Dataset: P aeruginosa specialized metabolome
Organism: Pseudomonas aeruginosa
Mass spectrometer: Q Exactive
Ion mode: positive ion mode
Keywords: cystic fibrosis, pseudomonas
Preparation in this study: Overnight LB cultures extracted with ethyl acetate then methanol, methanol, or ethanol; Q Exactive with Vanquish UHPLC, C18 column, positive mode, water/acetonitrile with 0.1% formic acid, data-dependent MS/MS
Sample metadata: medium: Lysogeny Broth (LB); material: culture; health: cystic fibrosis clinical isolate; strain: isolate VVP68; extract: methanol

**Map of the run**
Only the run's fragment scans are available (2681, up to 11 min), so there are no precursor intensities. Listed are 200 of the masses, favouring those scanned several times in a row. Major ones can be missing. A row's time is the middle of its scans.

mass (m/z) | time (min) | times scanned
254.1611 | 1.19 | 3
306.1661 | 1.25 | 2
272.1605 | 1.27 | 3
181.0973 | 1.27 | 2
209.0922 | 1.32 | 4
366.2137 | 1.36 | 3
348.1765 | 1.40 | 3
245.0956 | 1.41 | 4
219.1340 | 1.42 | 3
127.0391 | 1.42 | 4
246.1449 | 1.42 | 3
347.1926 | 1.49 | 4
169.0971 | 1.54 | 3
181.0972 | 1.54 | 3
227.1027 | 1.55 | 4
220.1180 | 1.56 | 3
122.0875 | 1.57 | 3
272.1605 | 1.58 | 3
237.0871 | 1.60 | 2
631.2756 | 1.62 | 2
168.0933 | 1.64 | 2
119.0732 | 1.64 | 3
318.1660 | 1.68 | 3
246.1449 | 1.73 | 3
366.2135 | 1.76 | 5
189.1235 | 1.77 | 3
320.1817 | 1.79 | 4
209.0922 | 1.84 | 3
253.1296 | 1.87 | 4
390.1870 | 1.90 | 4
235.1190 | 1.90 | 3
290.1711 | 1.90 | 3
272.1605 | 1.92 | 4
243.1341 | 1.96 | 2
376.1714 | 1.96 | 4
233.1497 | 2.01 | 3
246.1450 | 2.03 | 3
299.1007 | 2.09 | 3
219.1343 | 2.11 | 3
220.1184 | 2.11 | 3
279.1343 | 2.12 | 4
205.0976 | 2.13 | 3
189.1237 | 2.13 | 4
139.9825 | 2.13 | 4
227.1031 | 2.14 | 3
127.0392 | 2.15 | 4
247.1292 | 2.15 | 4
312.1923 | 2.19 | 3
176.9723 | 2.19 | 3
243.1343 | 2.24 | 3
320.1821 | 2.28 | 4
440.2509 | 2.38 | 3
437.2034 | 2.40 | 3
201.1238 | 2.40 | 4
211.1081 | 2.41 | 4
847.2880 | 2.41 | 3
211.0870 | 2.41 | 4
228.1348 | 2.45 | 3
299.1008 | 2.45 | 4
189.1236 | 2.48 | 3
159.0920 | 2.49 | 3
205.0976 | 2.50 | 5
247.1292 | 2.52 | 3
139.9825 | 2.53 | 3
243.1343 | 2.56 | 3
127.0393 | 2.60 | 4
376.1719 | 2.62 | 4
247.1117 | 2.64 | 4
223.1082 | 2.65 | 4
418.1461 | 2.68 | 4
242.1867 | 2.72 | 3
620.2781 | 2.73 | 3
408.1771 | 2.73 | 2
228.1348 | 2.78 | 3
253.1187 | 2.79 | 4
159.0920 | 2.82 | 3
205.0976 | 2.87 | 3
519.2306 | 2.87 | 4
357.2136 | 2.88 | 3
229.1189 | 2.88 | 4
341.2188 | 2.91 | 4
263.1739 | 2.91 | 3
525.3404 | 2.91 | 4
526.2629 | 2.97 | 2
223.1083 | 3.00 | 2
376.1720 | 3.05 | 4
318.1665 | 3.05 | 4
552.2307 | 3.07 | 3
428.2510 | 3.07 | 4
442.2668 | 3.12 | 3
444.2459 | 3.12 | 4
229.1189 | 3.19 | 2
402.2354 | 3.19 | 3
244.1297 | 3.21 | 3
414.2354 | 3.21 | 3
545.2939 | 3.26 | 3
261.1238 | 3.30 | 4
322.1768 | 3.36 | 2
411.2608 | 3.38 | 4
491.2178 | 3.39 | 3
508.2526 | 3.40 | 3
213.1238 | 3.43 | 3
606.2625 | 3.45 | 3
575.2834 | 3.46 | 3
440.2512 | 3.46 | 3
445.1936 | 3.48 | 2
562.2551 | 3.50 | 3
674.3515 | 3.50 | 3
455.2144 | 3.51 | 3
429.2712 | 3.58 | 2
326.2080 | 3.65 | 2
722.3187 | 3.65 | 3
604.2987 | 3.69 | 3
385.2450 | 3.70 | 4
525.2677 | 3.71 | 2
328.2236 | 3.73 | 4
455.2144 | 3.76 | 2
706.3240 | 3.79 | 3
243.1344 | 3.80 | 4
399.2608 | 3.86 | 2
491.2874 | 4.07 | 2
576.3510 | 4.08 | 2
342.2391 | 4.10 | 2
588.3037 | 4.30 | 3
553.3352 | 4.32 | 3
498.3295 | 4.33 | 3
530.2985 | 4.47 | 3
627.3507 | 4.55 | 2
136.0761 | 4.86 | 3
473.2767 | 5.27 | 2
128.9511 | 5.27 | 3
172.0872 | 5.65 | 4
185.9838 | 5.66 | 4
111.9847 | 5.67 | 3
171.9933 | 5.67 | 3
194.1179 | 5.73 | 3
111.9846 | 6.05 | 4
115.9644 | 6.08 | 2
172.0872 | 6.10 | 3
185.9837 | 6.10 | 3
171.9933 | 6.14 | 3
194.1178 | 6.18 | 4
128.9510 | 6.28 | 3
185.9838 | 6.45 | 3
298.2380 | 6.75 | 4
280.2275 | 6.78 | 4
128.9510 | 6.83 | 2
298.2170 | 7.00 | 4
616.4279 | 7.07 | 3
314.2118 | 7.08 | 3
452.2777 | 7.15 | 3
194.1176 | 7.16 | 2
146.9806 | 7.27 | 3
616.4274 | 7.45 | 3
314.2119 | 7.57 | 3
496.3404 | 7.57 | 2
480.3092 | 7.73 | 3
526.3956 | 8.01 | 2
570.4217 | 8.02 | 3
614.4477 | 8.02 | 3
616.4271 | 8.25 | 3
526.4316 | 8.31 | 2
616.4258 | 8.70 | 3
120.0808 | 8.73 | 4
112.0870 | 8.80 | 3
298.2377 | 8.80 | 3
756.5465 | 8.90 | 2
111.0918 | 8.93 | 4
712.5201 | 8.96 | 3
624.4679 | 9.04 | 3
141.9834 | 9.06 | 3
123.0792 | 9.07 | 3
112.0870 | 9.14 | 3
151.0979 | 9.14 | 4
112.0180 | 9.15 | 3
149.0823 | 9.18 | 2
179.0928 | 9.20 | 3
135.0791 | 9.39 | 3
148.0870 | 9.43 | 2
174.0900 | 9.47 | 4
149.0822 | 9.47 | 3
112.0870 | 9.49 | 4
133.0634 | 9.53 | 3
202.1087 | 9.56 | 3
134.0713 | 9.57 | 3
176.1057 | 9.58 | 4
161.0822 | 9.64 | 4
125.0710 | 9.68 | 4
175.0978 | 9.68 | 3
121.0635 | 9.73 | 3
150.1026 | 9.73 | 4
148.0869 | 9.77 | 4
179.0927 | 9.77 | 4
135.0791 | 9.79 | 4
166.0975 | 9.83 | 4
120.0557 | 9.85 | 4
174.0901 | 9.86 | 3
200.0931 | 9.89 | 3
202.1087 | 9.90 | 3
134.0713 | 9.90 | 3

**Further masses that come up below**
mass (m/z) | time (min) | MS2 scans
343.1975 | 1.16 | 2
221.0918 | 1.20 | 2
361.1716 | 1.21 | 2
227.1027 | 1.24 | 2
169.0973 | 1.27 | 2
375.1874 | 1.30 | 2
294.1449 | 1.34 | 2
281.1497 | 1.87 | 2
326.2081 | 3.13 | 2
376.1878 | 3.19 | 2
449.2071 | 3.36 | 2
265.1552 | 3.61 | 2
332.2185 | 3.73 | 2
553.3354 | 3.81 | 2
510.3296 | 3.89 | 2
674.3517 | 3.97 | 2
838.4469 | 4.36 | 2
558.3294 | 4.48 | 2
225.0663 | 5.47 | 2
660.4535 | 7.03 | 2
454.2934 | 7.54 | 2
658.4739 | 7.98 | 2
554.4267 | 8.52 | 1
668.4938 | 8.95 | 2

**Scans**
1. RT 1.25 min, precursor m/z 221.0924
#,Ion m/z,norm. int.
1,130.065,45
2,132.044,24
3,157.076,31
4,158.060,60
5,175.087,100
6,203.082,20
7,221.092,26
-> Tentatively Oxindolylalanine, NC(CC1C(=O)Nc2ccccc21)C(=O)O (C11H12N2O3, [M+H]+). (p = 0.64).
Peaks: m/z 130.065 C9H8N+ | m/z 132.044 C8H6NO+ | m/z 157.076 C10H9N2+ | m/z 158.060 C10H8NO+ | m/z 175.087 C10H11N2O+ | m/z 203.082 C11H11N2O2+ | m/z 221.092 precursor
Chance of each structure for C11H12N2O3 [M+H]+: Oxindolylalanine, NC(CC1C(=O)Nc2ccccc21)C(=O)O 64% | O=C(O)C1CC2c3ccccc3NOC2N1 4% | 2-(3-amino-2-oxo-3,4-dihydro-1H-quinolin-4-yl)acetic acid, NC1C(=O)Nc2ccccc2C1CC(=O)O 4% | O=C(O)C1CC2(O)c3ccccc3NC2N1 3% | none of these 25%

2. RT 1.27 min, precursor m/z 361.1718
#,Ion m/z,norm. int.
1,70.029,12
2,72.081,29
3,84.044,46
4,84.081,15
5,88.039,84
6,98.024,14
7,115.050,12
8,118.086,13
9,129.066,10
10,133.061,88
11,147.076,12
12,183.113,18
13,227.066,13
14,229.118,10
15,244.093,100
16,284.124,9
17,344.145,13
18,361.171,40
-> [M+H]+ of C14H24N4O7; probably Asp-Gln-Val, CC(C)C(NC(=O)C(CCC(N)=O)NC(=O)C(N)CC(=O)O)C(=O)O or a near isomer. (p = 0.71).
Peaks: m/z 70.029 C3H4NO+ | m/z 72.081 C4H10N+ | m/z 84.044 C4H6NO+ | m/z 84.081 C5H10N+ | m/z 88.039 C3H6NO2+ | m/z 98.024 C4H4NO2+ | m/z 115.050 C4H7N2O2+ | m/z 118.086 C5H12NO2+ | m/z 129.066 C5H9N2O2+ | m/z 133.061 C4H9N2O3+ | m/z 147.076 C5H11N2O3+ | m/z 183.113 C9H15N2O2+ | m/z 227.066 C9H11N2O5+ | m/z 229.118 C10H17N2O4+ | m/z 244.093 C9H14N3O5+ | m/z 284.124 C12H18N3O5+ | m/z 344.145 C14H22N3O7+ | m/z 361.171 precursor

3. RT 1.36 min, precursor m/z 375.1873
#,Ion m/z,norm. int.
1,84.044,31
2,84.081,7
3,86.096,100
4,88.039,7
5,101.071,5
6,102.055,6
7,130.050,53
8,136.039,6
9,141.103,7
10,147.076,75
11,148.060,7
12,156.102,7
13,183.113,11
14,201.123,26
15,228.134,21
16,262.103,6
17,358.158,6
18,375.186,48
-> Tentatively Asp-Ile-Gln, CCC(C)C(NC(=O)C(N)CC(=O)O)C(=O)NC(CCC(N)=O)C(=O)O or a related isomer (C15H26N4O7, [M+H]+). (p = 0.51).
Peaks: m/z 84.044 C4H6NO+ | m/z 84.081 C5H10N+ | m/z 86.096 C5H12N+ | m/z 88.039 C3H6NO2+ | m/z 101.071 C4H9N2O+ | m/z 102.055 C4H8NO2+ | m/z 130.050 C5H8NO3+ | m/z 136.039 C7H6NO2+ | m/z 141.103 C7H13N2O+ | m/z 147.076 C5H11N2O3+ | m/z 148.060 C5H10NO4+ | m/z 156.102 C8H14NO2+ | m/z 183.113 C9H15N2O2+ | m/z 201.123 C9H17N2O3+ | m/z 228.134 C10H18N3O3+ | m/z 262.103 C9H16N3O6+ | m/z 375.186 precursor
Chance of each structure for C15H26N4O7 [M+H]+: Asp-Ile-Gln, CCC(C)C(NC(=O)C(N)CC(=O)O)C(=O)NC(CCC(N)=O)C(=O)O 37% | none of these 63%

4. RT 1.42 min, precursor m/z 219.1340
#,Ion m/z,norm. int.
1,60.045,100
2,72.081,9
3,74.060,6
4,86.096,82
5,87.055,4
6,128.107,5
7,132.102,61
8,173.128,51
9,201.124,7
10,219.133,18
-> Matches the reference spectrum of Serylleucine. Formula C9H18N2O4, ion [M+H]+, structure CC(C)CC(NC(=O)C(N)CO)C(=O)O. The spectrum does not separate it from Ser-Ile (CCC(C)C(NC(=O)C(N)CO)C(=O)O).
Peaks: m/z 60.045 C2H6NO+ | m/z 72.081 C4H10N+ | m/z 74.060 C3H8NO+ | m/z 86.096 C5H12N+ | m/z 87.055 C3H7N2O+ | m/z 128.107 C7H14NO+ | m/z 132.102 C6H14NO2+ | m/z 173.128 C8H17N2O2+ | m/z 201.124 C9H17N2O3+ | m/z 219.133 precursor

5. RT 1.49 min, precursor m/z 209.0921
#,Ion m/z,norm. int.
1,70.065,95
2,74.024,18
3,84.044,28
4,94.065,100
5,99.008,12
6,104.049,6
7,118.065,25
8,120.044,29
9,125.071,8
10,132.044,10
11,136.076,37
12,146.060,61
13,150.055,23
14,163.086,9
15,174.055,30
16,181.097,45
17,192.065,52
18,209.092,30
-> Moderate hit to Kynurenine, Nc1ccccc1C(=O)CC(N)C(=O)O; C10H12N2O3 as [M+H]+. The formula is firmer than the structure.
Peaks: m/z 74.024 C2H4NO2+ | m/z 94.065 C6H8N+ | m/z 99.008 C4H3O3+ | m/z 104.049 C7H6N+ | m/z 118.065 C8H8N+ | m/z 120.044 C7H6NO+ | m/z 132.044 C8H6NO+ | m/z 136.076 C8H10NO+ | m/z 146.060 C9H8NO+ | m/z 150.055 C8H8NO2+ | m/z 163.086 C9H11N2O+ | m/z 174.055 C10H8NO2+ | m/z 192.065 C10H10NO3+ | m/z 209.092 precursor

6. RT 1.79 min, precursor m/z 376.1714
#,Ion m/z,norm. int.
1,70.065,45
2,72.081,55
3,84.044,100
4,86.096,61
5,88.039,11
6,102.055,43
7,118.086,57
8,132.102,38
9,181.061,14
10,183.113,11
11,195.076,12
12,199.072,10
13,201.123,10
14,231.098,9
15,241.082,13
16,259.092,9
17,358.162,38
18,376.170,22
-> Tentatively Glu-Glu-Val, CC(C)C(NC(=O)C(CCC(=O)O)NC(=O)C(N)CCC(=O)O)C(=O)O or a related isomer (C15H25N3O8, [M+H]+). (p = 0.54).
Peaks: m/z 70.065 C4H8N+ | m/z 72.081 C4H10N+ | m/z 84.044 C4H6NO+ | m/z 86.096 C5H12N+ | m/z 88.039 C3H6NO2+ | m/z 102.055 C4H8NO2+ | m/z 118.086 C5H12NO2+ | m/z 132.102 C6H14NO2+ | m/z 181.061 C8H9N2O3+ | m/z 183.113 C9H15N2O2+ | m/z 195.076 C9H11N2O3+ | m/z 199.072 C8H11N2O4+ | m/z 201.123 C9H17N2O3+ | m/z 231.098 C9H15N2O5+ | m/z 241.082 C10H13N2O5+ | m/z 259.092 C10H15N2O6+ | m/z 358.162 C15H24N3O7+ | m/z 376.170 precursor

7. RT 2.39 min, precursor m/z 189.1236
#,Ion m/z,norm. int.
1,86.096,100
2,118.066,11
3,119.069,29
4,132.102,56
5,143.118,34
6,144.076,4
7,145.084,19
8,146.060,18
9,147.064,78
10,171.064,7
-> Tentatively Gly-Ile, CCC(C)C(NC(=O)CN)C(=O)O or a related isomer (C8H16N2O3, [M+H]+). (p = 0.58).
Peaks: m/z 86.096 C5H12N+ | m/z 118.066 C8H8N+ | m/z 132.102 C6H14NO2+ | m/z 143.118 C7H15N2O+

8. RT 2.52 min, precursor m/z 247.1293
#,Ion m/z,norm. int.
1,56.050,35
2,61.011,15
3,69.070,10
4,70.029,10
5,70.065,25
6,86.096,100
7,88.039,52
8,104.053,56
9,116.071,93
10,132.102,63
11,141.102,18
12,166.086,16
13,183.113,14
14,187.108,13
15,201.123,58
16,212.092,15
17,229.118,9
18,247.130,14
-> Tentatively Asp-Ile, CCC(C)C(NC(=O)C(N)CC(=O)O)C(=O)O or a related isomer (C10H18N2O5, [M+H]+). (p = 0.63).
Peaks: m/z 56.050 C3H6N+ | m/z 69.070 C5H9+ | m/z 70.029 C3H4NO+ | m/z 70.065 C4H8N+ | m/z 86.096 C5H12N+ | m/z 88.039 C3H6NO2+ | m/z 116.071 C5H10NO2+ | m/z 132.102 C6H14NO2+ | m/z 141.102 C7H13N2O+ | m/z 166.086 C9H12NO2+ | m/z 183.113 C9H15N2O2+ | m/z 187.108 C8H15N2O3+ | m/z 201.123 C9H17N2O3+ | m/z 212.092 C10H14NO4+ | m/z 229.118 C10H17N2O4+ | m/z 247.130 precursor

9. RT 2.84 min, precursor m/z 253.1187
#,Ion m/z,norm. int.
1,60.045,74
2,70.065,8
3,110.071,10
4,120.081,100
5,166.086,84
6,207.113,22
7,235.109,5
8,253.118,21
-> C12H16N2O4, seen as [M+H]+. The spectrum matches Ser-phe, NC(CO)C(=O)NC(Cc1ccccc1)C(=O)O (MSI level 2). Stereochemistry is not determined.
Peaks: m/z 60.045 C2H6NO+ | m/z 70.065 C4H8N+ | m/z 120.081 C8H10N+ phenylalanine immonium | m/z 166.086 C9H12NO2+ (*NC(Cc1ccccc1)C(=O)O) | m/z 207.113 C11H15N2O2+ | m/z 235.109 C12H15N2O3+ | m/z 253.118 precursor

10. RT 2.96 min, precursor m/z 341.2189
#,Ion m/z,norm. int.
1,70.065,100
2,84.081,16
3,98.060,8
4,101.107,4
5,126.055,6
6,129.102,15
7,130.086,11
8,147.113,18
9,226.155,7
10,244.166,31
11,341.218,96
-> [M+H]+ of prolylprolyllysine (C16H28N4O4); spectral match. C1CCNC1C(=O)N1CCCC1C(=O)NC(CCCCN)C(=O)O.
Peaks: m/z 70.065 C4H8N+ pyrrolinium (proline/pyrrolidine immonium) | m/z 84.081 C5H10N+ | m/z 98.060 C5H8NO+ (*C(=O)C1CCCN1) | m/z 101.107 C5H13N2+ | m/z 126.055 C6H8NO2+ | m/z 129.102 C6H13N2O+ | m/z 130.086 C6H12NO2+ (*C(CCCCN)C(=O)O) | m/z 147.113 C6H15N2O2+ (*NC(CCCCN)C(=O)O) | m/z 226.155 C11H20N3O2+ | m/z 244.166 C11H22N3O3+ (*N1CCCC1C(=O)NC(CCCCN)C(=O)O) | m/z 341.218 precursor

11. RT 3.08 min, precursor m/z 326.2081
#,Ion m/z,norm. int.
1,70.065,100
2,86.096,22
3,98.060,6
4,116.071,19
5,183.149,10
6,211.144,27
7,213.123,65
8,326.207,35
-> Tentatively Ile-Pro-Pro, CCC(C)C(N)C(=O)N1CCCC1C(=O)N1CCCC1C(=O)O or a related isomer (C16H27N3O4, [M+H]+). (p = 0.57). Likely class: Polypeptides.
Peaks: m/z 70.065 C4H8N+ | m/z 86.096 C5H12N+ | m/z 98.060 C5H8NO+ | m/z 116.071 C5H10NO2+ | m/z 183.149 C10H19N2O+ | m/z 211.144 C11H19N2O2+ | m/z 213.123 C10H17N2O3+ | m/z 326.207 precursor

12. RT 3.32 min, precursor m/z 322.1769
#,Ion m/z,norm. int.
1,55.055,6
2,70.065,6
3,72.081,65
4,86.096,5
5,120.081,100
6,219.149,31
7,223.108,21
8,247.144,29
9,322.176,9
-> [M+H]+ of C16H23N3O4; probably Val-Phe-Gly, CC(C)C(N)C(=O)NC(Cc1ccccc1)C(=O)NCC(=O)O or a near isomer. (p = 0.73).
Peaks: m/z 55.055 C4H7+ | m/z 70.065 C4H8N+ | m/z 72.081 C4H10N+ | m/z 86.096 C5H12N+ | m/z 120.081 C8H10N+ | m/z 219.149 C13H19N2O+ | m/z 223.108 C11H15N2O3+ | m/z 247.144 C14H19N2O2+ | m/z 322.176 precursor

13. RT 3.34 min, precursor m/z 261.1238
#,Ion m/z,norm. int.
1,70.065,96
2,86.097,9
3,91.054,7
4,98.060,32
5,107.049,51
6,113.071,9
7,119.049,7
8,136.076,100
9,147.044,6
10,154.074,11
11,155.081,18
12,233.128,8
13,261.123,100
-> [M+H]+ of cyclo(tyrosyl-prolyl) (C14H16N2O3); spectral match. O=C1C(Cc2ccc(O)cc2)N=C(O)C2CCCN12.
Peaks: m/z 70.065 C4H8N+ pyrrolinium (proline/pyrrolidine immonium) | m/z 98.060 C5H8NO+ | m/z 107.049 C7H7O+ hydroxybenzyl | m/z 113.071 C5H9N2O+ | m/z 119.049 C8H7O+ | m/z 136.076 C8H10NO+ tyrosine immonium | m/z 147.044 C9H7O2+ | m/z 154.074 C7H10N2O2+• | m/z 155.081 C7H11N2O2+ (*C1N=C(O)C2CCCN2C1=O) | m/z 233.128 C13H17N2O2+ | m/z 261.123 precursor

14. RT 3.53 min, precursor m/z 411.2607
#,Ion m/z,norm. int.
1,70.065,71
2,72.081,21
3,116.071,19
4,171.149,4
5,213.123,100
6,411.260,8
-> [M+H]+ of C20H34N4O5; probably CC(C)C(N)C(=O)NC(C(=O)N1CCCC1C(=O)N1CCCC1C(=O)O)C(C)C or a near isomer. (p = 0.75). Likely class: Polypeptides.
Peaks: m/z 70.065 C4H8N+ | m/z 72.081 C4H10N+ | m/z 116.071 C5H10NO2+ | m/z 171.149 C9H19N2O+ | m/z 213.123 C10H17N2O3+ | m/z 411.260 precursor

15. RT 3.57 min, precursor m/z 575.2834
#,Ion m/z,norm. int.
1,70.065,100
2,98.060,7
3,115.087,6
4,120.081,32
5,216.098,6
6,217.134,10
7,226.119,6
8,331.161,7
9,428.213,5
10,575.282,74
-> [M+H]+ of C27H38N6O8; probably NC(=O)CCC(NC(=O)C1CCCN1C(=O)C1CCCN1C(=O)C(N)Cc1ccccc1)C(=O)NC(CO)C(=O)O or a near isomer. (p = 0.73). Likely class: Polypeptides.
Peaks: m/z 70.065 C4H8N+ | m/z 98.060 C5H8NO+ | m/z 115.087 C5H11N2O+ | m/z 120.081 C8H10N+ | m/z 216.098 C8H14N3O4+ | m/z 217.134 C13H17N2O+ | m/z 226.119 C10H16N3O3+ | m/z 331.161 C13H23N4O6+ | m/z 428.213 C18H30N5O7+ | m/z 575.282 precursor

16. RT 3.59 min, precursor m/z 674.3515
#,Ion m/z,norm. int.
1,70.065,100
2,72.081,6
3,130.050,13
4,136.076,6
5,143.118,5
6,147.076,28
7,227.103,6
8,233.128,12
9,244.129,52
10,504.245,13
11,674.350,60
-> Tentatively CC(N)C(=O)NC(C(=O)N1CCCC1C(=O)NC(Cc1ccc(O)cc1)C(=O)N1CCCC1C(=O)NC(CCC(N)=O)C(=O)O)C(C)C or a related isomer (C32H47N7O9, [M+H]+). (p = 0.56).
Peaks: m/z 70.065 C4H8N+ | m/z 72.081 C4H10N+ | m/z 130.050 C5H8NO3+ | m/z 136.076 C8H10NO+ | m/z 143.118 C7H15N2O+ | m/z 147.076 C5H11N2O3+ | m/z 227.103 C10H15N2O4+ | m/z 233.128 C13H17N2O2+ | m/z 244.129 C10H18N3O4+ | m/z 504.245 C24H34N5O7+ | m/z 674.350 precursor

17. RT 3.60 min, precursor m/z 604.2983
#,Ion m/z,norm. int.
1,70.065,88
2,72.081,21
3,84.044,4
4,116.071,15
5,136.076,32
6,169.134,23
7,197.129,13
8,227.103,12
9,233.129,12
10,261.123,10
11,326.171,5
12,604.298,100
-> [M+H]+ of C29H41N5O9; probably beta-casochemotide-1, CC(C)C(NC(=O)C1CCCN1C(=O)C(N)Cc1ccc(O)cc1)C(=O)NC(CCC(=O)O)C(=O)N1CCCC1C(=O)O or a near isomer. (p = 0.77).
Peaks: m/z 70.065 C4H8N+ | m/z 72.081 C4H10N+ | m/z 84.044 C4H6NO+ | m/z 116.071 C5H10NO2+ | m/z 136.076 C8H10NO+ | m/z 169.134 C9H17N2O+ | m/z 197.129 C10H17N2O2+ | m/z 227.103 C10H15N2O4+ | m/z 233.129 C13H17N2O2+ | m/z 261.123 C14H17N2O3+ | m/z 326.171 C15H24N3O5+ | m/z 604.298 precursor

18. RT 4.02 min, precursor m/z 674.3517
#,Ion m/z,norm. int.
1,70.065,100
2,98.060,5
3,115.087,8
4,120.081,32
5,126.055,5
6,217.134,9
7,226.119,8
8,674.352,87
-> Tentatively CC(C)C(NC(=O)C(CO)NC(=O)C(CCC(N)=O)NC(=O)C1CCCN1C(=O)C1CCCN1C(=O)C(N)Cc1ccccc1)C(=O)O or a related isomer (C32H47N7O9, [M+H]+). (p = 0.70).
Peaks: m/z 70.065 C4H8N+ | m/z 98.060 C5H8NO+ | m/z 115.087 C5H11N2O+ | m/z 120.081 C8H10N+ | m/z 126.055 C6H8NO2+ | m/z 217.134 C13H17N2O+ | m/z 226.119 C10H16N3O3+ | m/z 674.352 precursor

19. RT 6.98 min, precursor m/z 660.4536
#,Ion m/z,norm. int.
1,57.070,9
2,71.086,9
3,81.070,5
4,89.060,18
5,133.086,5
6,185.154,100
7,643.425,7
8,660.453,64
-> [M+NH4]+ of C31H62O13, probably CCCCCCCCC(=O)OCCOCCOCCOCCOCCOCCOCCOCCOCCOCCOCCO. (p = 0.71). Likely class: Fatty Acyls.
Peaks: m/z 57.070 C4H9+ (*CCCC) | m/z 71.086 C5H11+ (*CCCCC) | m/z 81.070 C6H9+ | m/z 89.060 C4H9O2+ (*CCOCCO) | m/z 133.086 C6H13O3+ (*CCOCCOCCO) | m/z 185.154 C11H21O2+ (*CCOC(=O)CCCCCCCC) | m/z 643.425 C31H63O13+ | m/z 660.453 precursor
Chance of each structure for C31H62O13 [M+NH4]+: CCCCCCCCC(=O)OCCOCCOCCOCCOCCOCCOCCOCCOCCOCCOCCO 71% | none of these 29%

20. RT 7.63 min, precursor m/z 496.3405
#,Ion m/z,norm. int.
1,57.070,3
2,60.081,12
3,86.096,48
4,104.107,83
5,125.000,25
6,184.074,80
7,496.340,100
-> lysophosphatidylcholine; LPC 16:0; C24H50NO7P; [M+H]+. The spectrum gives chain length, not branching or attachment site.
Peaks: m/z 57.070 C4H9+ | m/z 60.081 C3H10N+ | m/z 86.096 C5H12N+ | m/z 104.107 C5H14NO+ | m/z 125.000 C2H6O4P+ | m/z 184.074 C5H15NO4P+ | m/z 496.340 precursor

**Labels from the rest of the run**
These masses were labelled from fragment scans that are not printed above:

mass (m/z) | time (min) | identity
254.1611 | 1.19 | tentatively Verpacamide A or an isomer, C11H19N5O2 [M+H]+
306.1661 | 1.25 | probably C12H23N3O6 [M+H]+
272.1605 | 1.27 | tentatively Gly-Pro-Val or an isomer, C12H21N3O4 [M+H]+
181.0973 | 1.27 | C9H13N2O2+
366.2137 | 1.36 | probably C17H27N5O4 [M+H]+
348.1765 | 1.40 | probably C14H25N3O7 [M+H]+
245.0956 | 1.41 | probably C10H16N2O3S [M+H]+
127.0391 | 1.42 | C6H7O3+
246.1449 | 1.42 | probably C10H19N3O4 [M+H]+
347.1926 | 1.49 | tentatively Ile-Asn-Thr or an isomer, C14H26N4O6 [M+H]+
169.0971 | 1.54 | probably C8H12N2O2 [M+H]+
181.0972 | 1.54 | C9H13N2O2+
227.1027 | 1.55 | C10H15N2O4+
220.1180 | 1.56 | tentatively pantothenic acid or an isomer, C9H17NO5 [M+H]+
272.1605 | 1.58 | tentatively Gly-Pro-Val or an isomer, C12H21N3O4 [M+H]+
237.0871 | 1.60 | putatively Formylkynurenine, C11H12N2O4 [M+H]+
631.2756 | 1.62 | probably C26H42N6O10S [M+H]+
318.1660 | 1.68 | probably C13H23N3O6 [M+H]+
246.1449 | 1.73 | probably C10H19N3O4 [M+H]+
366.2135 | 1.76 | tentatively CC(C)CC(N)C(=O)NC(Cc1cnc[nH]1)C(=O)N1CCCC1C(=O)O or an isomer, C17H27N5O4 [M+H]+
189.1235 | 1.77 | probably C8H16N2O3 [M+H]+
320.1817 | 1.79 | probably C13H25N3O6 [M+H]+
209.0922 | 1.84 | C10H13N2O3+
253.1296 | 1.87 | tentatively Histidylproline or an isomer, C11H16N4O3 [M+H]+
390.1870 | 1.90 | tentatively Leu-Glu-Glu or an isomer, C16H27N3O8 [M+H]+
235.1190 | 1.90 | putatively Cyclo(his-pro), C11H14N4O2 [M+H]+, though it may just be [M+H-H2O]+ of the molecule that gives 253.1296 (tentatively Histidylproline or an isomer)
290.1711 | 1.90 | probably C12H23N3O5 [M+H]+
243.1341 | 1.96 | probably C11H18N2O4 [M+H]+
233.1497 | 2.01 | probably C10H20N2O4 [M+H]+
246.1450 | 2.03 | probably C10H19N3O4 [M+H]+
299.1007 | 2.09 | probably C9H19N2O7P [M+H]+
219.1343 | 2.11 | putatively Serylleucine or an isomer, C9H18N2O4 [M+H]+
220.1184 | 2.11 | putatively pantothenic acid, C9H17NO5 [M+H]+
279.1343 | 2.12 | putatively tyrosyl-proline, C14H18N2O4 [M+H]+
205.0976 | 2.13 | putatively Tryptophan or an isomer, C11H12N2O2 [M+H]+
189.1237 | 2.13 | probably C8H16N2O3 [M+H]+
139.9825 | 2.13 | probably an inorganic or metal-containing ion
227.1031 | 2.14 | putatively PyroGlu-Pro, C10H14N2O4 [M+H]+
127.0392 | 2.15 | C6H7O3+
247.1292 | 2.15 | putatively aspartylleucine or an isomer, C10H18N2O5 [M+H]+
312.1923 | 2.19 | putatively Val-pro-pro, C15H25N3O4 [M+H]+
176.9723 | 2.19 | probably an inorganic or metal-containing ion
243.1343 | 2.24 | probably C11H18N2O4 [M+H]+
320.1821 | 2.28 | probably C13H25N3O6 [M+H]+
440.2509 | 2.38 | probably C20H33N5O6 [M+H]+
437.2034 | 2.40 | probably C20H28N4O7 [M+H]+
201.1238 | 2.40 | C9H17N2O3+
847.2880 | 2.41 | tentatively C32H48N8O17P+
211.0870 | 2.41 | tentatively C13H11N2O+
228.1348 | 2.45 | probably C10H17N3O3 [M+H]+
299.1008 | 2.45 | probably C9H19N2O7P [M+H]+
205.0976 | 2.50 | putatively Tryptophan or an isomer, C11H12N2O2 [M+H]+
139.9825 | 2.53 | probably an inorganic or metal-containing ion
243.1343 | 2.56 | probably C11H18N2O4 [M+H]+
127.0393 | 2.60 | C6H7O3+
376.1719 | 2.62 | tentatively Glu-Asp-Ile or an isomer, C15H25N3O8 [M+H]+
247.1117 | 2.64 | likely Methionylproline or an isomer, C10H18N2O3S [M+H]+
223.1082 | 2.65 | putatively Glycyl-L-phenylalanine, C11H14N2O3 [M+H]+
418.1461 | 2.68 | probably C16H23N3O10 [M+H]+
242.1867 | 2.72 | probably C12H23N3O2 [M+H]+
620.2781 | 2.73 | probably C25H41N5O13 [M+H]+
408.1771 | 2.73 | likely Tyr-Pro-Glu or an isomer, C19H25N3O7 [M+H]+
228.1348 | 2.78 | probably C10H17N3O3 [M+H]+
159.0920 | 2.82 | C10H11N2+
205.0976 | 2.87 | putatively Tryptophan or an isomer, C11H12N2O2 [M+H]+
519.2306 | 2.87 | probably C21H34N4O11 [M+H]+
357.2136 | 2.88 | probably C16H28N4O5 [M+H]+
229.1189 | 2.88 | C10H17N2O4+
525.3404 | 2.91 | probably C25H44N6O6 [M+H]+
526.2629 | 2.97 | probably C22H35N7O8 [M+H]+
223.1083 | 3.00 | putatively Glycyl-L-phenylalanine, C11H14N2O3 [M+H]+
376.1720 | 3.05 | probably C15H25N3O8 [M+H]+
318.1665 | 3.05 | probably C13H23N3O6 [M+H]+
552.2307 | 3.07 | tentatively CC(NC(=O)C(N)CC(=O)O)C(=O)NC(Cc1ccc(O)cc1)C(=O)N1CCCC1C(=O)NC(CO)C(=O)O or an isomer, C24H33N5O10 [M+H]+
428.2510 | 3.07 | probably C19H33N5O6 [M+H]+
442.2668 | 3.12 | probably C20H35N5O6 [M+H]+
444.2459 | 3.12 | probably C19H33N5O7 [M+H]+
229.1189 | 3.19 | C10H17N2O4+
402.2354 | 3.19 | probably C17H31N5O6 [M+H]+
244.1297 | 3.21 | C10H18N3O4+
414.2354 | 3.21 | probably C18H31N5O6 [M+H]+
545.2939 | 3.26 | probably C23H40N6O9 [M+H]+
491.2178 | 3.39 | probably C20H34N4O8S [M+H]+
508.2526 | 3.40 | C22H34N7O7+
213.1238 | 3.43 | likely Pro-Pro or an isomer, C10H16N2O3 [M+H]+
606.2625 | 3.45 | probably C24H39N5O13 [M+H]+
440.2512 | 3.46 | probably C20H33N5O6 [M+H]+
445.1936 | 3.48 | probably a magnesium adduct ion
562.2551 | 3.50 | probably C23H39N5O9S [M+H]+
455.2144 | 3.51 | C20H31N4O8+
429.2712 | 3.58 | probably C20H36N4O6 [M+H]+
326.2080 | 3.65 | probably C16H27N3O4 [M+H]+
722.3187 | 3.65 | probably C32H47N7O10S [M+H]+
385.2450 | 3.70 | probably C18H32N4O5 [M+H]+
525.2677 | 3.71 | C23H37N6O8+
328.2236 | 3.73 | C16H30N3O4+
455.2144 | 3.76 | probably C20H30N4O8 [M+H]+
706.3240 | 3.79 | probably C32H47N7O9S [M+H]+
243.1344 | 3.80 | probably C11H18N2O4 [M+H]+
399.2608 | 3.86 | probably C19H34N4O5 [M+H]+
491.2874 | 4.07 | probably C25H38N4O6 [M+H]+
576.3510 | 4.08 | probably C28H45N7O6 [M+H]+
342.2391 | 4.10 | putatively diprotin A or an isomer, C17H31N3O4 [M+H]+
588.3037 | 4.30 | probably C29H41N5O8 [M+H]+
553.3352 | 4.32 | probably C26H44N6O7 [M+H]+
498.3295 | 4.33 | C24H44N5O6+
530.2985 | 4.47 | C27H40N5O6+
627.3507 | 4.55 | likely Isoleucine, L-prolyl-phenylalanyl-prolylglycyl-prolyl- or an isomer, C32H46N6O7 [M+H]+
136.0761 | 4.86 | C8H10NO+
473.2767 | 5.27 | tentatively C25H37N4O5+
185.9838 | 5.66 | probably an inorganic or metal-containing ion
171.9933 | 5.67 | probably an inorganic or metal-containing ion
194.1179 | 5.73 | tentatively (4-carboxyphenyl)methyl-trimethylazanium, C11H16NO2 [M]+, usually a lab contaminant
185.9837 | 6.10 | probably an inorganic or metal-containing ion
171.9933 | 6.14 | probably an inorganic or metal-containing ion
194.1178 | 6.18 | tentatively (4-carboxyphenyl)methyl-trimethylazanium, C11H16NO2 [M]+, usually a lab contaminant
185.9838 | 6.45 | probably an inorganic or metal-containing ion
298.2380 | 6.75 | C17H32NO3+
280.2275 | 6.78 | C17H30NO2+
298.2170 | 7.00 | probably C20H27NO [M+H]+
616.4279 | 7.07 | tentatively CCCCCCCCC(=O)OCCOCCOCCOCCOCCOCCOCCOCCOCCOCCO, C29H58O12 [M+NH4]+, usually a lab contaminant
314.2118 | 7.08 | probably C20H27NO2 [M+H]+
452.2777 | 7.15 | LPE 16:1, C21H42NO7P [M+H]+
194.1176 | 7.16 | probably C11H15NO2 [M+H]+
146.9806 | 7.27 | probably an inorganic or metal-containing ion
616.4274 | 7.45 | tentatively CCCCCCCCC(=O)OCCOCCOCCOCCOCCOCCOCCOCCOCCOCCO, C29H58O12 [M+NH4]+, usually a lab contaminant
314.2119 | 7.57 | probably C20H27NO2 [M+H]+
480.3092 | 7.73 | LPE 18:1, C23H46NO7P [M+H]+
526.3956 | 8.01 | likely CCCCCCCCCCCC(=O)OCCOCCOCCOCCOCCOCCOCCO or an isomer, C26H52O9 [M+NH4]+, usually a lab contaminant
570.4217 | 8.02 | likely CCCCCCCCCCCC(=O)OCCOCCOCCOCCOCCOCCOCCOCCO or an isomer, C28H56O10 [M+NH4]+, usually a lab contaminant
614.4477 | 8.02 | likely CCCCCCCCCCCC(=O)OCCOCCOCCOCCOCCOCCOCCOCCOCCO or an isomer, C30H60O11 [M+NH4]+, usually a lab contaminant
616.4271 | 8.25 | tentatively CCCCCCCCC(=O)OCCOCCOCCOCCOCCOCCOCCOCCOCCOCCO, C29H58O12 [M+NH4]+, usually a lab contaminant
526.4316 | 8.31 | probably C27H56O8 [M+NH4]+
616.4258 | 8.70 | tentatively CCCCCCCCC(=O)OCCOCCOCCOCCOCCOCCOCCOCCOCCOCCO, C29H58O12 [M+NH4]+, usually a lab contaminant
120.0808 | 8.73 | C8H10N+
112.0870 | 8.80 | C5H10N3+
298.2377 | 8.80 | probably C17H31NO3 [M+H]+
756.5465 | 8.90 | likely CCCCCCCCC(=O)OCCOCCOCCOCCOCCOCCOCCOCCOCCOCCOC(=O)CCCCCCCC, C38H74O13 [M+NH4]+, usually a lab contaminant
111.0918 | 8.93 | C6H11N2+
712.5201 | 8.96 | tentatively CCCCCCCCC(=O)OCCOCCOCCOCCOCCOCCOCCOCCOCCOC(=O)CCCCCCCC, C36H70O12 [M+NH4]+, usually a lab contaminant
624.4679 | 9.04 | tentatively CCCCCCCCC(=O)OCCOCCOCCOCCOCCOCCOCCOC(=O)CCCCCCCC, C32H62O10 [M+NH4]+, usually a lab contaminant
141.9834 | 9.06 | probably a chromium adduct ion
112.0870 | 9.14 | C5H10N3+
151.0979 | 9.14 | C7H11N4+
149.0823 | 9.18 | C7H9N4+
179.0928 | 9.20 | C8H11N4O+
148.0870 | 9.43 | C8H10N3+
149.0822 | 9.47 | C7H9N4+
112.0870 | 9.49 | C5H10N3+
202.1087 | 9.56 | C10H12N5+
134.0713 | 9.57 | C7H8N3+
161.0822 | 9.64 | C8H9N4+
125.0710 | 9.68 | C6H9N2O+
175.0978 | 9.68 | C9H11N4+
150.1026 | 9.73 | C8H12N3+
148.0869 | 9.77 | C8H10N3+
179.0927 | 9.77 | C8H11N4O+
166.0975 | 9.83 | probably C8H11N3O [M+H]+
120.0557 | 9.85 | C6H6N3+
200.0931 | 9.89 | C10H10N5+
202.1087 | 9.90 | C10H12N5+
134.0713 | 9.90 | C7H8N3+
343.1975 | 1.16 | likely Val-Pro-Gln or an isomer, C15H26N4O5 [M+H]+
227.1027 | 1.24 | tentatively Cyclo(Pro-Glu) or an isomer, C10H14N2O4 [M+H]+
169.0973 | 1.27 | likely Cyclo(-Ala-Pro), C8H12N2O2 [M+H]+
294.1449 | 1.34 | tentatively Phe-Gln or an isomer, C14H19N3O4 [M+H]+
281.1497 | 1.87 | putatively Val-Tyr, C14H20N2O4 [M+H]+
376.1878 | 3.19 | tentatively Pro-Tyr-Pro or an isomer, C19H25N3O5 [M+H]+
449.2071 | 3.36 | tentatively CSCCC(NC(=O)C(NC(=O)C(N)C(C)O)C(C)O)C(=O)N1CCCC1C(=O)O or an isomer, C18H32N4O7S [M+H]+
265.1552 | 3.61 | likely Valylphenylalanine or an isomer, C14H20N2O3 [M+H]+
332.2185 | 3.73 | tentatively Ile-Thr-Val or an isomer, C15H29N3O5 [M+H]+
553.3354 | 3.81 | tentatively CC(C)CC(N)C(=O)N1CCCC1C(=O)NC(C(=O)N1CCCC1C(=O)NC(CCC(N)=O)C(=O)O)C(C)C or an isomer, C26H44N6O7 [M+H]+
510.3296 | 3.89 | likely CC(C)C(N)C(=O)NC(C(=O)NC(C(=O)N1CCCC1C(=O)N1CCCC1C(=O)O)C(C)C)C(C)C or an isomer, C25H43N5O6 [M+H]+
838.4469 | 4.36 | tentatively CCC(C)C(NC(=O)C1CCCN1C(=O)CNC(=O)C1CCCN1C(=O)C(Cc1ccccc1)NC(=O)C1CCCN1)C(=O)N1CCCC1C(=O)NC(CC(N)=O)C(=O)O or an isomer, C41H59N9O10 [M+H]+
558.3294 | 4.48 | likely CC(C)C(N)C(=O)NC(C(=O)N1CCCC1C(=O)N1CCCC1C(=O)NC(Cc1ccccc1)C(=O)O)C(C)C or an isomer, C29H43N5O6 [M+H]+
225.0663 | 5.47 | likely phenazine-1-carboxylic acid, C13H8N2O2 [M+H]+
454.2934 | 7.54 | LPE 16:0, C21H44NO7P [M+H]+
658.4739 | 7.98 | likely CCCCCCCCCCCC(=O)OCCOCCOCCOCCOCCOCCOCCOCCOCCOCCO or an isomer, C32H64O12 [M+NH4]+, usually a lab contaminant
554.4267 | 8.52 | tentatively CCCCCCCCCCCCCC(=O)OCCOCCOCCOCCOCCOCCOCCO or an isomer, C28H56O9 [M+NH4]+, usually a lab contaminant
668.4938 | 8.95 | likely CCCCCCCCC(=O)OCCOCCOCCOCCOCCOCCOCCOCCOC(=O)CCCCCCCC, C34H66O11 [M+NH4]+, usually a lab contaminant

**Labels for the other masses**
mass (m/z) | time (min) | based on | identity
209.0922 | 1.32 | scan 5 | tentatively Kynurenine or an isomer, C10H12N2O3 [M+H]+
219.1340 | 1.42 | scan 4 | putatively Serylleucine or an isomer, C9H18N2O4 [M+H]+
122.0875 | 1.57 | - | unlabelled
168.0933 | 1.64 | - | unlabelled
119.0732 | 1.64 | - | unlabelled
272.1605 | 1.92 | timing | probably [M+H-H2O]+ of the molecule that gives 290.1711 (C12H23N3O5)
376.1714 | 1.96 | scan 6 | tentatively Glu-Glu-Val or an isomer, C15H25N3O8 [M+H]+
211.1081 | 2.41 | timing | probably [M+H-NH3]+ of the molecule that gives 228.1348 (C10H17N3O3)
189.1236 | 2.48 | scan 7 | tentatively Gly-Ile or an isomer, C8H16N2O3 [M+H]+
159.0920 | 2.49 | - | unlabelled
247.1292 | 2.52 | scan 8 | tentatively Asp-Ile or an isomer, C10H18N2O5 [M+H]+
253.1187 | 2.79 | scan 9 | putatively Ser-phe, C12H16N2O4 [M+H]+
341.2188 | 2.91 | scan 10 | putatively prolylprolyllysine, C16H28N4O4 [M+H]+
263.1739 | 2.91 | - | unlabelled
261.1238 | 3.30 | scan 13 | putatively cyclo(tyrosyl-prolyl), C14H16N2O3 [M+H]+
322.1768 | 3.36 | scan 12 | likely Val-Phe-Gly or an isomer, C16H23N3O4 [M+H]+
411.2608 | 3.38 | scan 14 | likely CC(C)C(N)C(=O)NC(C(=O)N1CCCC1C(=O)N1CCCC1C(=O)O)C(C)C or an isomer, C20H34N4O5 [M+H]+
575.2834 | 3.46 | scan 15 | likely NC(=O)CCC(NC(=O)C1CCCN1C(=O)C1CCCN1C(=O)C(N)Cc1ccccc1)C(=O)NC(CO)C(=O)O or an isomer, C27H38N6O8 [M+H]+
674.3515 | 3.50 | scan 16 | tentatively CC(N)C(=O)NC(C(=O)N1CCCC1C(=O)NC(Cc1ccc(O)cc1)C(=O)N1CCCC1C(=O)NC(CCC(N)=O)C(=O)O)C(C)C or an isomer, C32H47N7O9 [M+H]+
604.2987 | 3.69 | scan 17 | likely beta-casochemotide-1 or an isomer, C29H41N5O9 [M+H]+
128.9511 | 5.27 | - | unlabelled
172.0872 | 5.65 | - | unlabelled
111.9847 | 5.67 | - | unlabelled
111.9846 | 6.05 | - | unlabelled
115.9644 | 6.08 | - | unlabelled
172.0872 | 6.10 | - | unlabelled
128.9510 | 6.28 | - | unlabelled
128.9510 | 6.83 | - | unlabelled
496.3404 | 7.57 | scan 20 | LPC 16:0, C24H50NO7P [M+H]+
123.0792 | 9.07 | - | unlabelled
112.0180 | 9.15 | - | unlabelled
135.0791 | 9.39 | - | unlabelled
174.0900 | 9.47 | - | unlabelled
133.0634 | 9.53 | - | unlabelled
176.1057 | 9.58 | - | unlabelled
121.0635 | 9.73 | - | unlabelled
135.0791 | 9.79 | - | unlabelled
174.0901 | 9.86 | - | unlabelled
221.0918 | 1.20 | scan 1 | tentatively Oxindolylalanine, C11H12N2O3 [M+H]+
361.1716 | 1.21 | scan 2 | likely Asp-Gln-Val or an isomer, C14H24N4O7 [M+H]+
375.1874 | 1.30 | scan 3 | tentatively Asp-Ile-Gln or an isomer, C15H26N4O7 [M+H]+
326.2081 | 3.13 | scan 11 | tentatively Ile-Pro-Pro or an isomer, C16H27N3O4 [M+H]+
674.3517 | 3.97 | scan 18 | tentatively CC(C)C(NC(=O)C(CO)NC(=O)C(CCC(N)=O)NC(=O)C1CCCN1C(=O)C1CCCN1C(=O)C(N)Cc1ccccc1)C(=O)O or an isomer, C32H47N7O9 [M+H]+
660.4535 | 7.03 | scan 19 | likely CCCCCCCCC(=O)OCCOCCOCCOCCOCCOCCOCCOCCOCCOCCOCCO, C31H62O13 [M+NH4]+, usually a lab contaminant

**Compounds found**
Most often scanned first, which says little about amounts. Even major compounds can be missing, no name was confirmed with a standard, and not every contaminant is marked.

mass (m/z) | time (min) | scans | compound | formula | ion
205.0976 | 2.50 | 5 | putatively Tryptophan or an isomer | C11H12N2O2 | [M+H]+
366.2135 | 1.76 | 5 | tentatively CC(C)CC(N)C(=O)NC(Cc1cnc[nH]1)C(=O)N1CCCC1C(=O)O or an isomer | C17H27N5O4 | [M+H]+
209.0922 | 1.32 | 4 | tentatively Kynurenine or an isomer | C10H12N2O3 | [M+H]+
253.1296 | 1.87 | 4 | tentatively Histidylproline or an isomer | C11H16N4O3 | [M+H]+
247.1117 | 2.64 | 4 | likely Methionylproline or an isomer | C10H18N2O3S | [M+H]+
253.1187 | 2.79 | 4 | putatively Ser-phe | C12H16N2O4 | [M+H]+
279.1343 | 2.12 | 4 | putatively tyrosyl-proline | C14H18N2O4 | [M+H]+
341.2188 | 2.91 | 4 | putatively prolylprolyllysine | C16H28N4O4 | [M+H]+
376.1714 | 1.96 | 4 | tentatively Glu-Glu-Val or an isomer | C15H25N3O8 | [M+H]+
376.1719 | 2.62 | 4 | tentatively Glu-Asp-Ile or an isomer | C15H25N3O8 | [M+H]+
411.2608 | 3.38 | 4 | likely CC(C)C(N)C(=O)NC(C(=O)N1CCCC1C(=O)N1CCCC1C(=O)O)C(C)C or an isomer | C20H34N4O5 | [M+H]+
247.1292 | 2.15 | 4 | putatively aspartylleucine or an isomer | C10H18N2O5 | [M+H]+
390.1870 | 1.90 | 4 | tentatively Leu-Glu-Glu or an isomer | C16H27N3O8 | [M+H]+
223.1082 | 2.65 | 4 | putatively Glycyl-L-phenylalanine | C11H14N2O3 | [M+H]+
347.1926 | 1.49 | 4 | tentatively Ile-Asn-Thr or an isomer | C14H26N4O6 | [M+H]+
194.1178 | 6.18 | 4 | tentatively (4-carboxyphenyl)methyl-trimethylazanium, usually a lab contaminant | C11H16NO2 | [M]+
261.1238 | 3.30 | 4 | putatively cyclo(tyrosyl-prolyl) | C14H16N2O3 | [M+H]+
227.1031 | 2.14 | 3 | putatively PyroGlu-Pro | C10H14N2O4 | [M+H]+
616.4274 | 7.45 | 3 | tentatively CCCCCCCCC(=O)OCCOCCOCCOCCOCCOCCOCCOCCOCCOCCO, usually a lab contaminant | C29H58O12 | [M+NH4]+
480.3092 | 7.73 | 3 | LPE 18:1 | C23H46NO7P | [M+H]+
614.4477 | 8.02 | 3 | likely CCCCCCCCCCCC(=O)OCCOCCOCCOCCOCCOCCOCCOCCOCCO or an isomer, usually a lab contaminant | C30H60O11 | [M+NH4]+
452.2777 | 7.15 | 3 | LPE 16:1 | C21H42NO7P | [M+H]+
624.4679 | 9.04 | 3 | tentatively CCCCCCCCC(=O)OCCOCCOCCOCCOCCOCCOCCOC(=O)CCCCCCCC, usually a lab contaminant | C32H62O10 | [M+NH4]+
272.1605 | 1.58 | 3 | tentatively Gly-Pro-Val or an isomer | C12H21N3O4 | [M+H]+
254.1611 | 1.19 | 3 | tentatively Verpacamide A or an isomer | C11H19N5O2 | [M+H]+
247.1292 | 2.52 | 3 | tentatively Asp-Ile or an isomer | C10H18N2O5 | [M+H]+
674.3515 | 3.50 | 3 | tentatively CC(N)C(=O)NC(C(=O)N1CCCC1C(=O)NC(Cc1ccc(O)cc1)C(=O)N1CCCC1C(=O)NC(CCC(N)=O)C(=O)O)C(C)C or an isomer | C32H47N7O9 | [M+H]+
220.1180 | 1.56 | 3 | tentatively pantothenic acid or an isomer | C9H17NO5 | [M+H]+
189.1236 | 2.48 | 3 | tentatively Gly-Ile or an isomer | C8H16N2O3 | [M+H]+
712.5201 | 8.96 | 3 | tentatively CCCCCCCCC(=O)OCCOCCOCCOCCOCCOCCOCCOCCOCCOC(=O)CCCCCCCC, usually a lab contaminant | C36H70O12 | [M+NH4]+
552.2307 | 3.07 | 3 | tentatively CC(NC(=O)C(N)CC(=O)O)C(=O)NC(Cc1ccc(O)cc1)C(=O)N1CCCC1C(=O)NC(CO)C(=O)O or an isomer | C24H33N5O10 | [M+H]+
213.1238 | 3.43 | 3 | likely Pro-Pro or an isomer | C10H16N2O3 | [M+H]+
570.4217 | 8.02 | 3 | likely CCCCCCCCCCCC(=O)OCCOCCOCCOCCOCCOCCOCCOCCO or an isomer, usually a lab contaminant | C28H56O10 | [M+NH4]+
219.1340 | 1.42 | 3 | putatively Serylleucine or an isomer | C9H18N2O4 | [M+H]+
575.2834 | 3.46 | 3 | likely NC(=O)CCC(NC(=O)C1CCCN1C(=O)C1CCCN1C(=O)C(N)Cc1ccccc1)C(=O)NC(CO)C(=O)O or an isomer | C27H38N6O8 | [M+H]+
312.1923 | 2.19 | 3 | putatively Val-pro-pro | C15H25N3O4 | [M+H]+
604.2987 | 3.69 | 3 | likely beta-casochemotide-1 or an isomer | C29H41N5O9 | [M+H]+
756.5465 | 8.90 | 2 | likely CCCCCCCCC(=O)OCCOCCOCCOCCOCCOCCOCCOCCOCCOCCOC(=O)CCCCCCCC, usually a lab contaminant | C38H74O13 | [M+NH4]+
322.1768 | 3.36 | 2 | likely Val-Phe-Gly or an isomer | C16H23N3O4 | [M+H]+
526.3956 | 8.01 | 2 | likely CCCCCCCCCCCC(=O)OCCOCCOCCOCCOCCOCCOCCO or an isomer, usually a lab contaminant | C26H52O9 | [M+NH4]+
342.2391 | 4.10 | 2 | putatively diprotin A or an isomer | C17H31N3O4 | [M+H]+
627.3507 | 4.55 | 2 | likely Isoleucine, L-prolyl-phenylalanyl-prolylglycyl-prolyl- or an isomer | C32H46N6O7 | [M+H]+
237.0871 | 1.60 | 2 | putatively Formylkynurenine | C11H12N2O4 | [M+H]+
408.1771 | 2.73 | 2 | likely Tyr-Pro-Glu or an isomer | C19H25N3O7 | [M+H]+
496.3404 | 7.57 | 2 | LPC 16:0 | C24H50NO7P | [M+H]+
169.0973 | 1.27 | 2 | likely Cyclo(-Ala-Pro) | C8H12N2O2 | [M+H]+
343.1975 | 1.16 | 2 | likely Val-Pro-Gln or an isomer | C15H26N4O5 | [M+H]+
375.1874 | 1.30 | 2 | tentatively Asp-Ile-Gln or an isomer | C15H26N4O7 | [M+H]+
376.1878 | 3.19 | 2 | tentatively Pro-Tyr-Pro or an isomer | C19H25N3O5 | [M+H]+
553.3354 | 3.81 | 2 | tentatively CC(C)CC(N)C(=O)N1CCCC1C(=O)NC(C(=O)N1CCCC1C(=O)NC(CCC(N)=O)C(=O)O)C(C)C or an isomer | C26H44N6O7 | [M+H]+
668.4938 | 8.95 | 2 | likely CCCCCCCCC(=O)OCCOCCOCCOCCOCCOCCOCCOCCOC(=O)CCCCCCCC, usually a lab contaminant | C34H66O11 | [M+NH4]+
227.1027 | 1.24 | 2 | tentatively Cyclo(Pro-Glu) or an isomer | C10H14N2O4 | [M+H]+
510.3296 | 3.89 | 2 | likely CC(C)C(N)C(=O)NC(C(=O)NC(C(=O)N1CCCC1C(=O)N1CCCC1C(=O)O)C(C)C)C(C)C or an isomer | C25H43N5O6 | [M+H]+
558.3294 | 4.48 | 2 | likely CC(C)C(N)C(=O)NC(C(=O)N1CCCC1C(=O)N1CCCC1C(=O)NC(Cc1ccccc1)C(=O)O)C(C)C or an isomer | C29H43N5O6 | [M+H]+
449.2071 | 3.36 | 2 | tentatively CSCCC(NC(=O)C(NC(=O)C(N)C(C)O)C(C)O)C(=O)N1CCCC1C(=O)O or an isomer | C18H32N4O7S | [M+H]+
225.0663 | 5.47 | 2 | likely phenazine-1-carboxylic acid | C13H8N2O2 | [M+H]+
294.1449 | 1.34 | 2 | tentatively Phe-Gln or an isomer | C14H19N3O4 | [M+H]+
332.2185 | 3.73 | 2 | tentatively Ile-Thr-Val or an isomer | C15H29N3O5 | [M+H]+
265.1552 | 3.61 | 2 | likely Valylphenylalanine or an isomer | C14H20N2O3 | [M+H]+
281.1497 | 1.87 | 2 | putatively Val-Tyr | C14H20N2O4 | [M+H]+
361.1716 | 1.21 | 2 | likely Asp-Gln-Val or an isomer | C14H24N4O7 | [M+H]+
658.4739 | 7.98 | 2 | likely CCCCCCCCCCCC(=O)OCCOCCOCCOCCOCCOCCOCCOCCOCCOCCO or an isomer, usually a lab contaminant | C32H64O12 | [M+NH4]+
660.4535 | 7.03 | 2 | likely CCCCCCCCC(=O)OCCOCCOCCOCCOCCOCCOCCOCCOCCOCCOCCO, usually a lab contaminant | C31H62O13 | [M+NH4]+
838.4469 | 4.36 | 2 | tentatively CCC(C)C(NC(=O)C1CCCN1C(=O)CNC(=O)C1CCCN1C(=O)C(Cc1ccccc1)NC(=O)C1CCCN1)C(=O)N1CCCC1C(=O)NC(CC(N)=O)C(=O)O or an isomer | C41H59N9O10 | [M+H]+
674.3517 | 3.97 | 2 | tentatively CC(C)C(NC(=O)C(CO)NC(=O)C(CCC(N)=O)NC(=O)C1CCCN1C(=O)C1CCCN1C(=O)C(N)Cc1ccccc1)C(=O)O or an isomer | C32H47N7O9 | [M+H]+
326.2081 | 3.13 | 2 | tentatively Ile-Pro-Pro or an isomer | C16H27N3O4 | [M+H]+
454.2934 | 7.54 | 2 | LPE 16:0 | C21H44NO7P | [M+H]+
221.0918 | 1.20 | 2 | tentatively Oxindolylalanine | C11H12N2O3 | [M+H]+
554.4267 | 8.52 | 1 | tentatively CCCCCCCCCCCCCC(=O)OCCOCCOCCOCCOCCOCCOCCO or an isomer, usually a lab contaminant | C28H56O9 | [M+NH4]+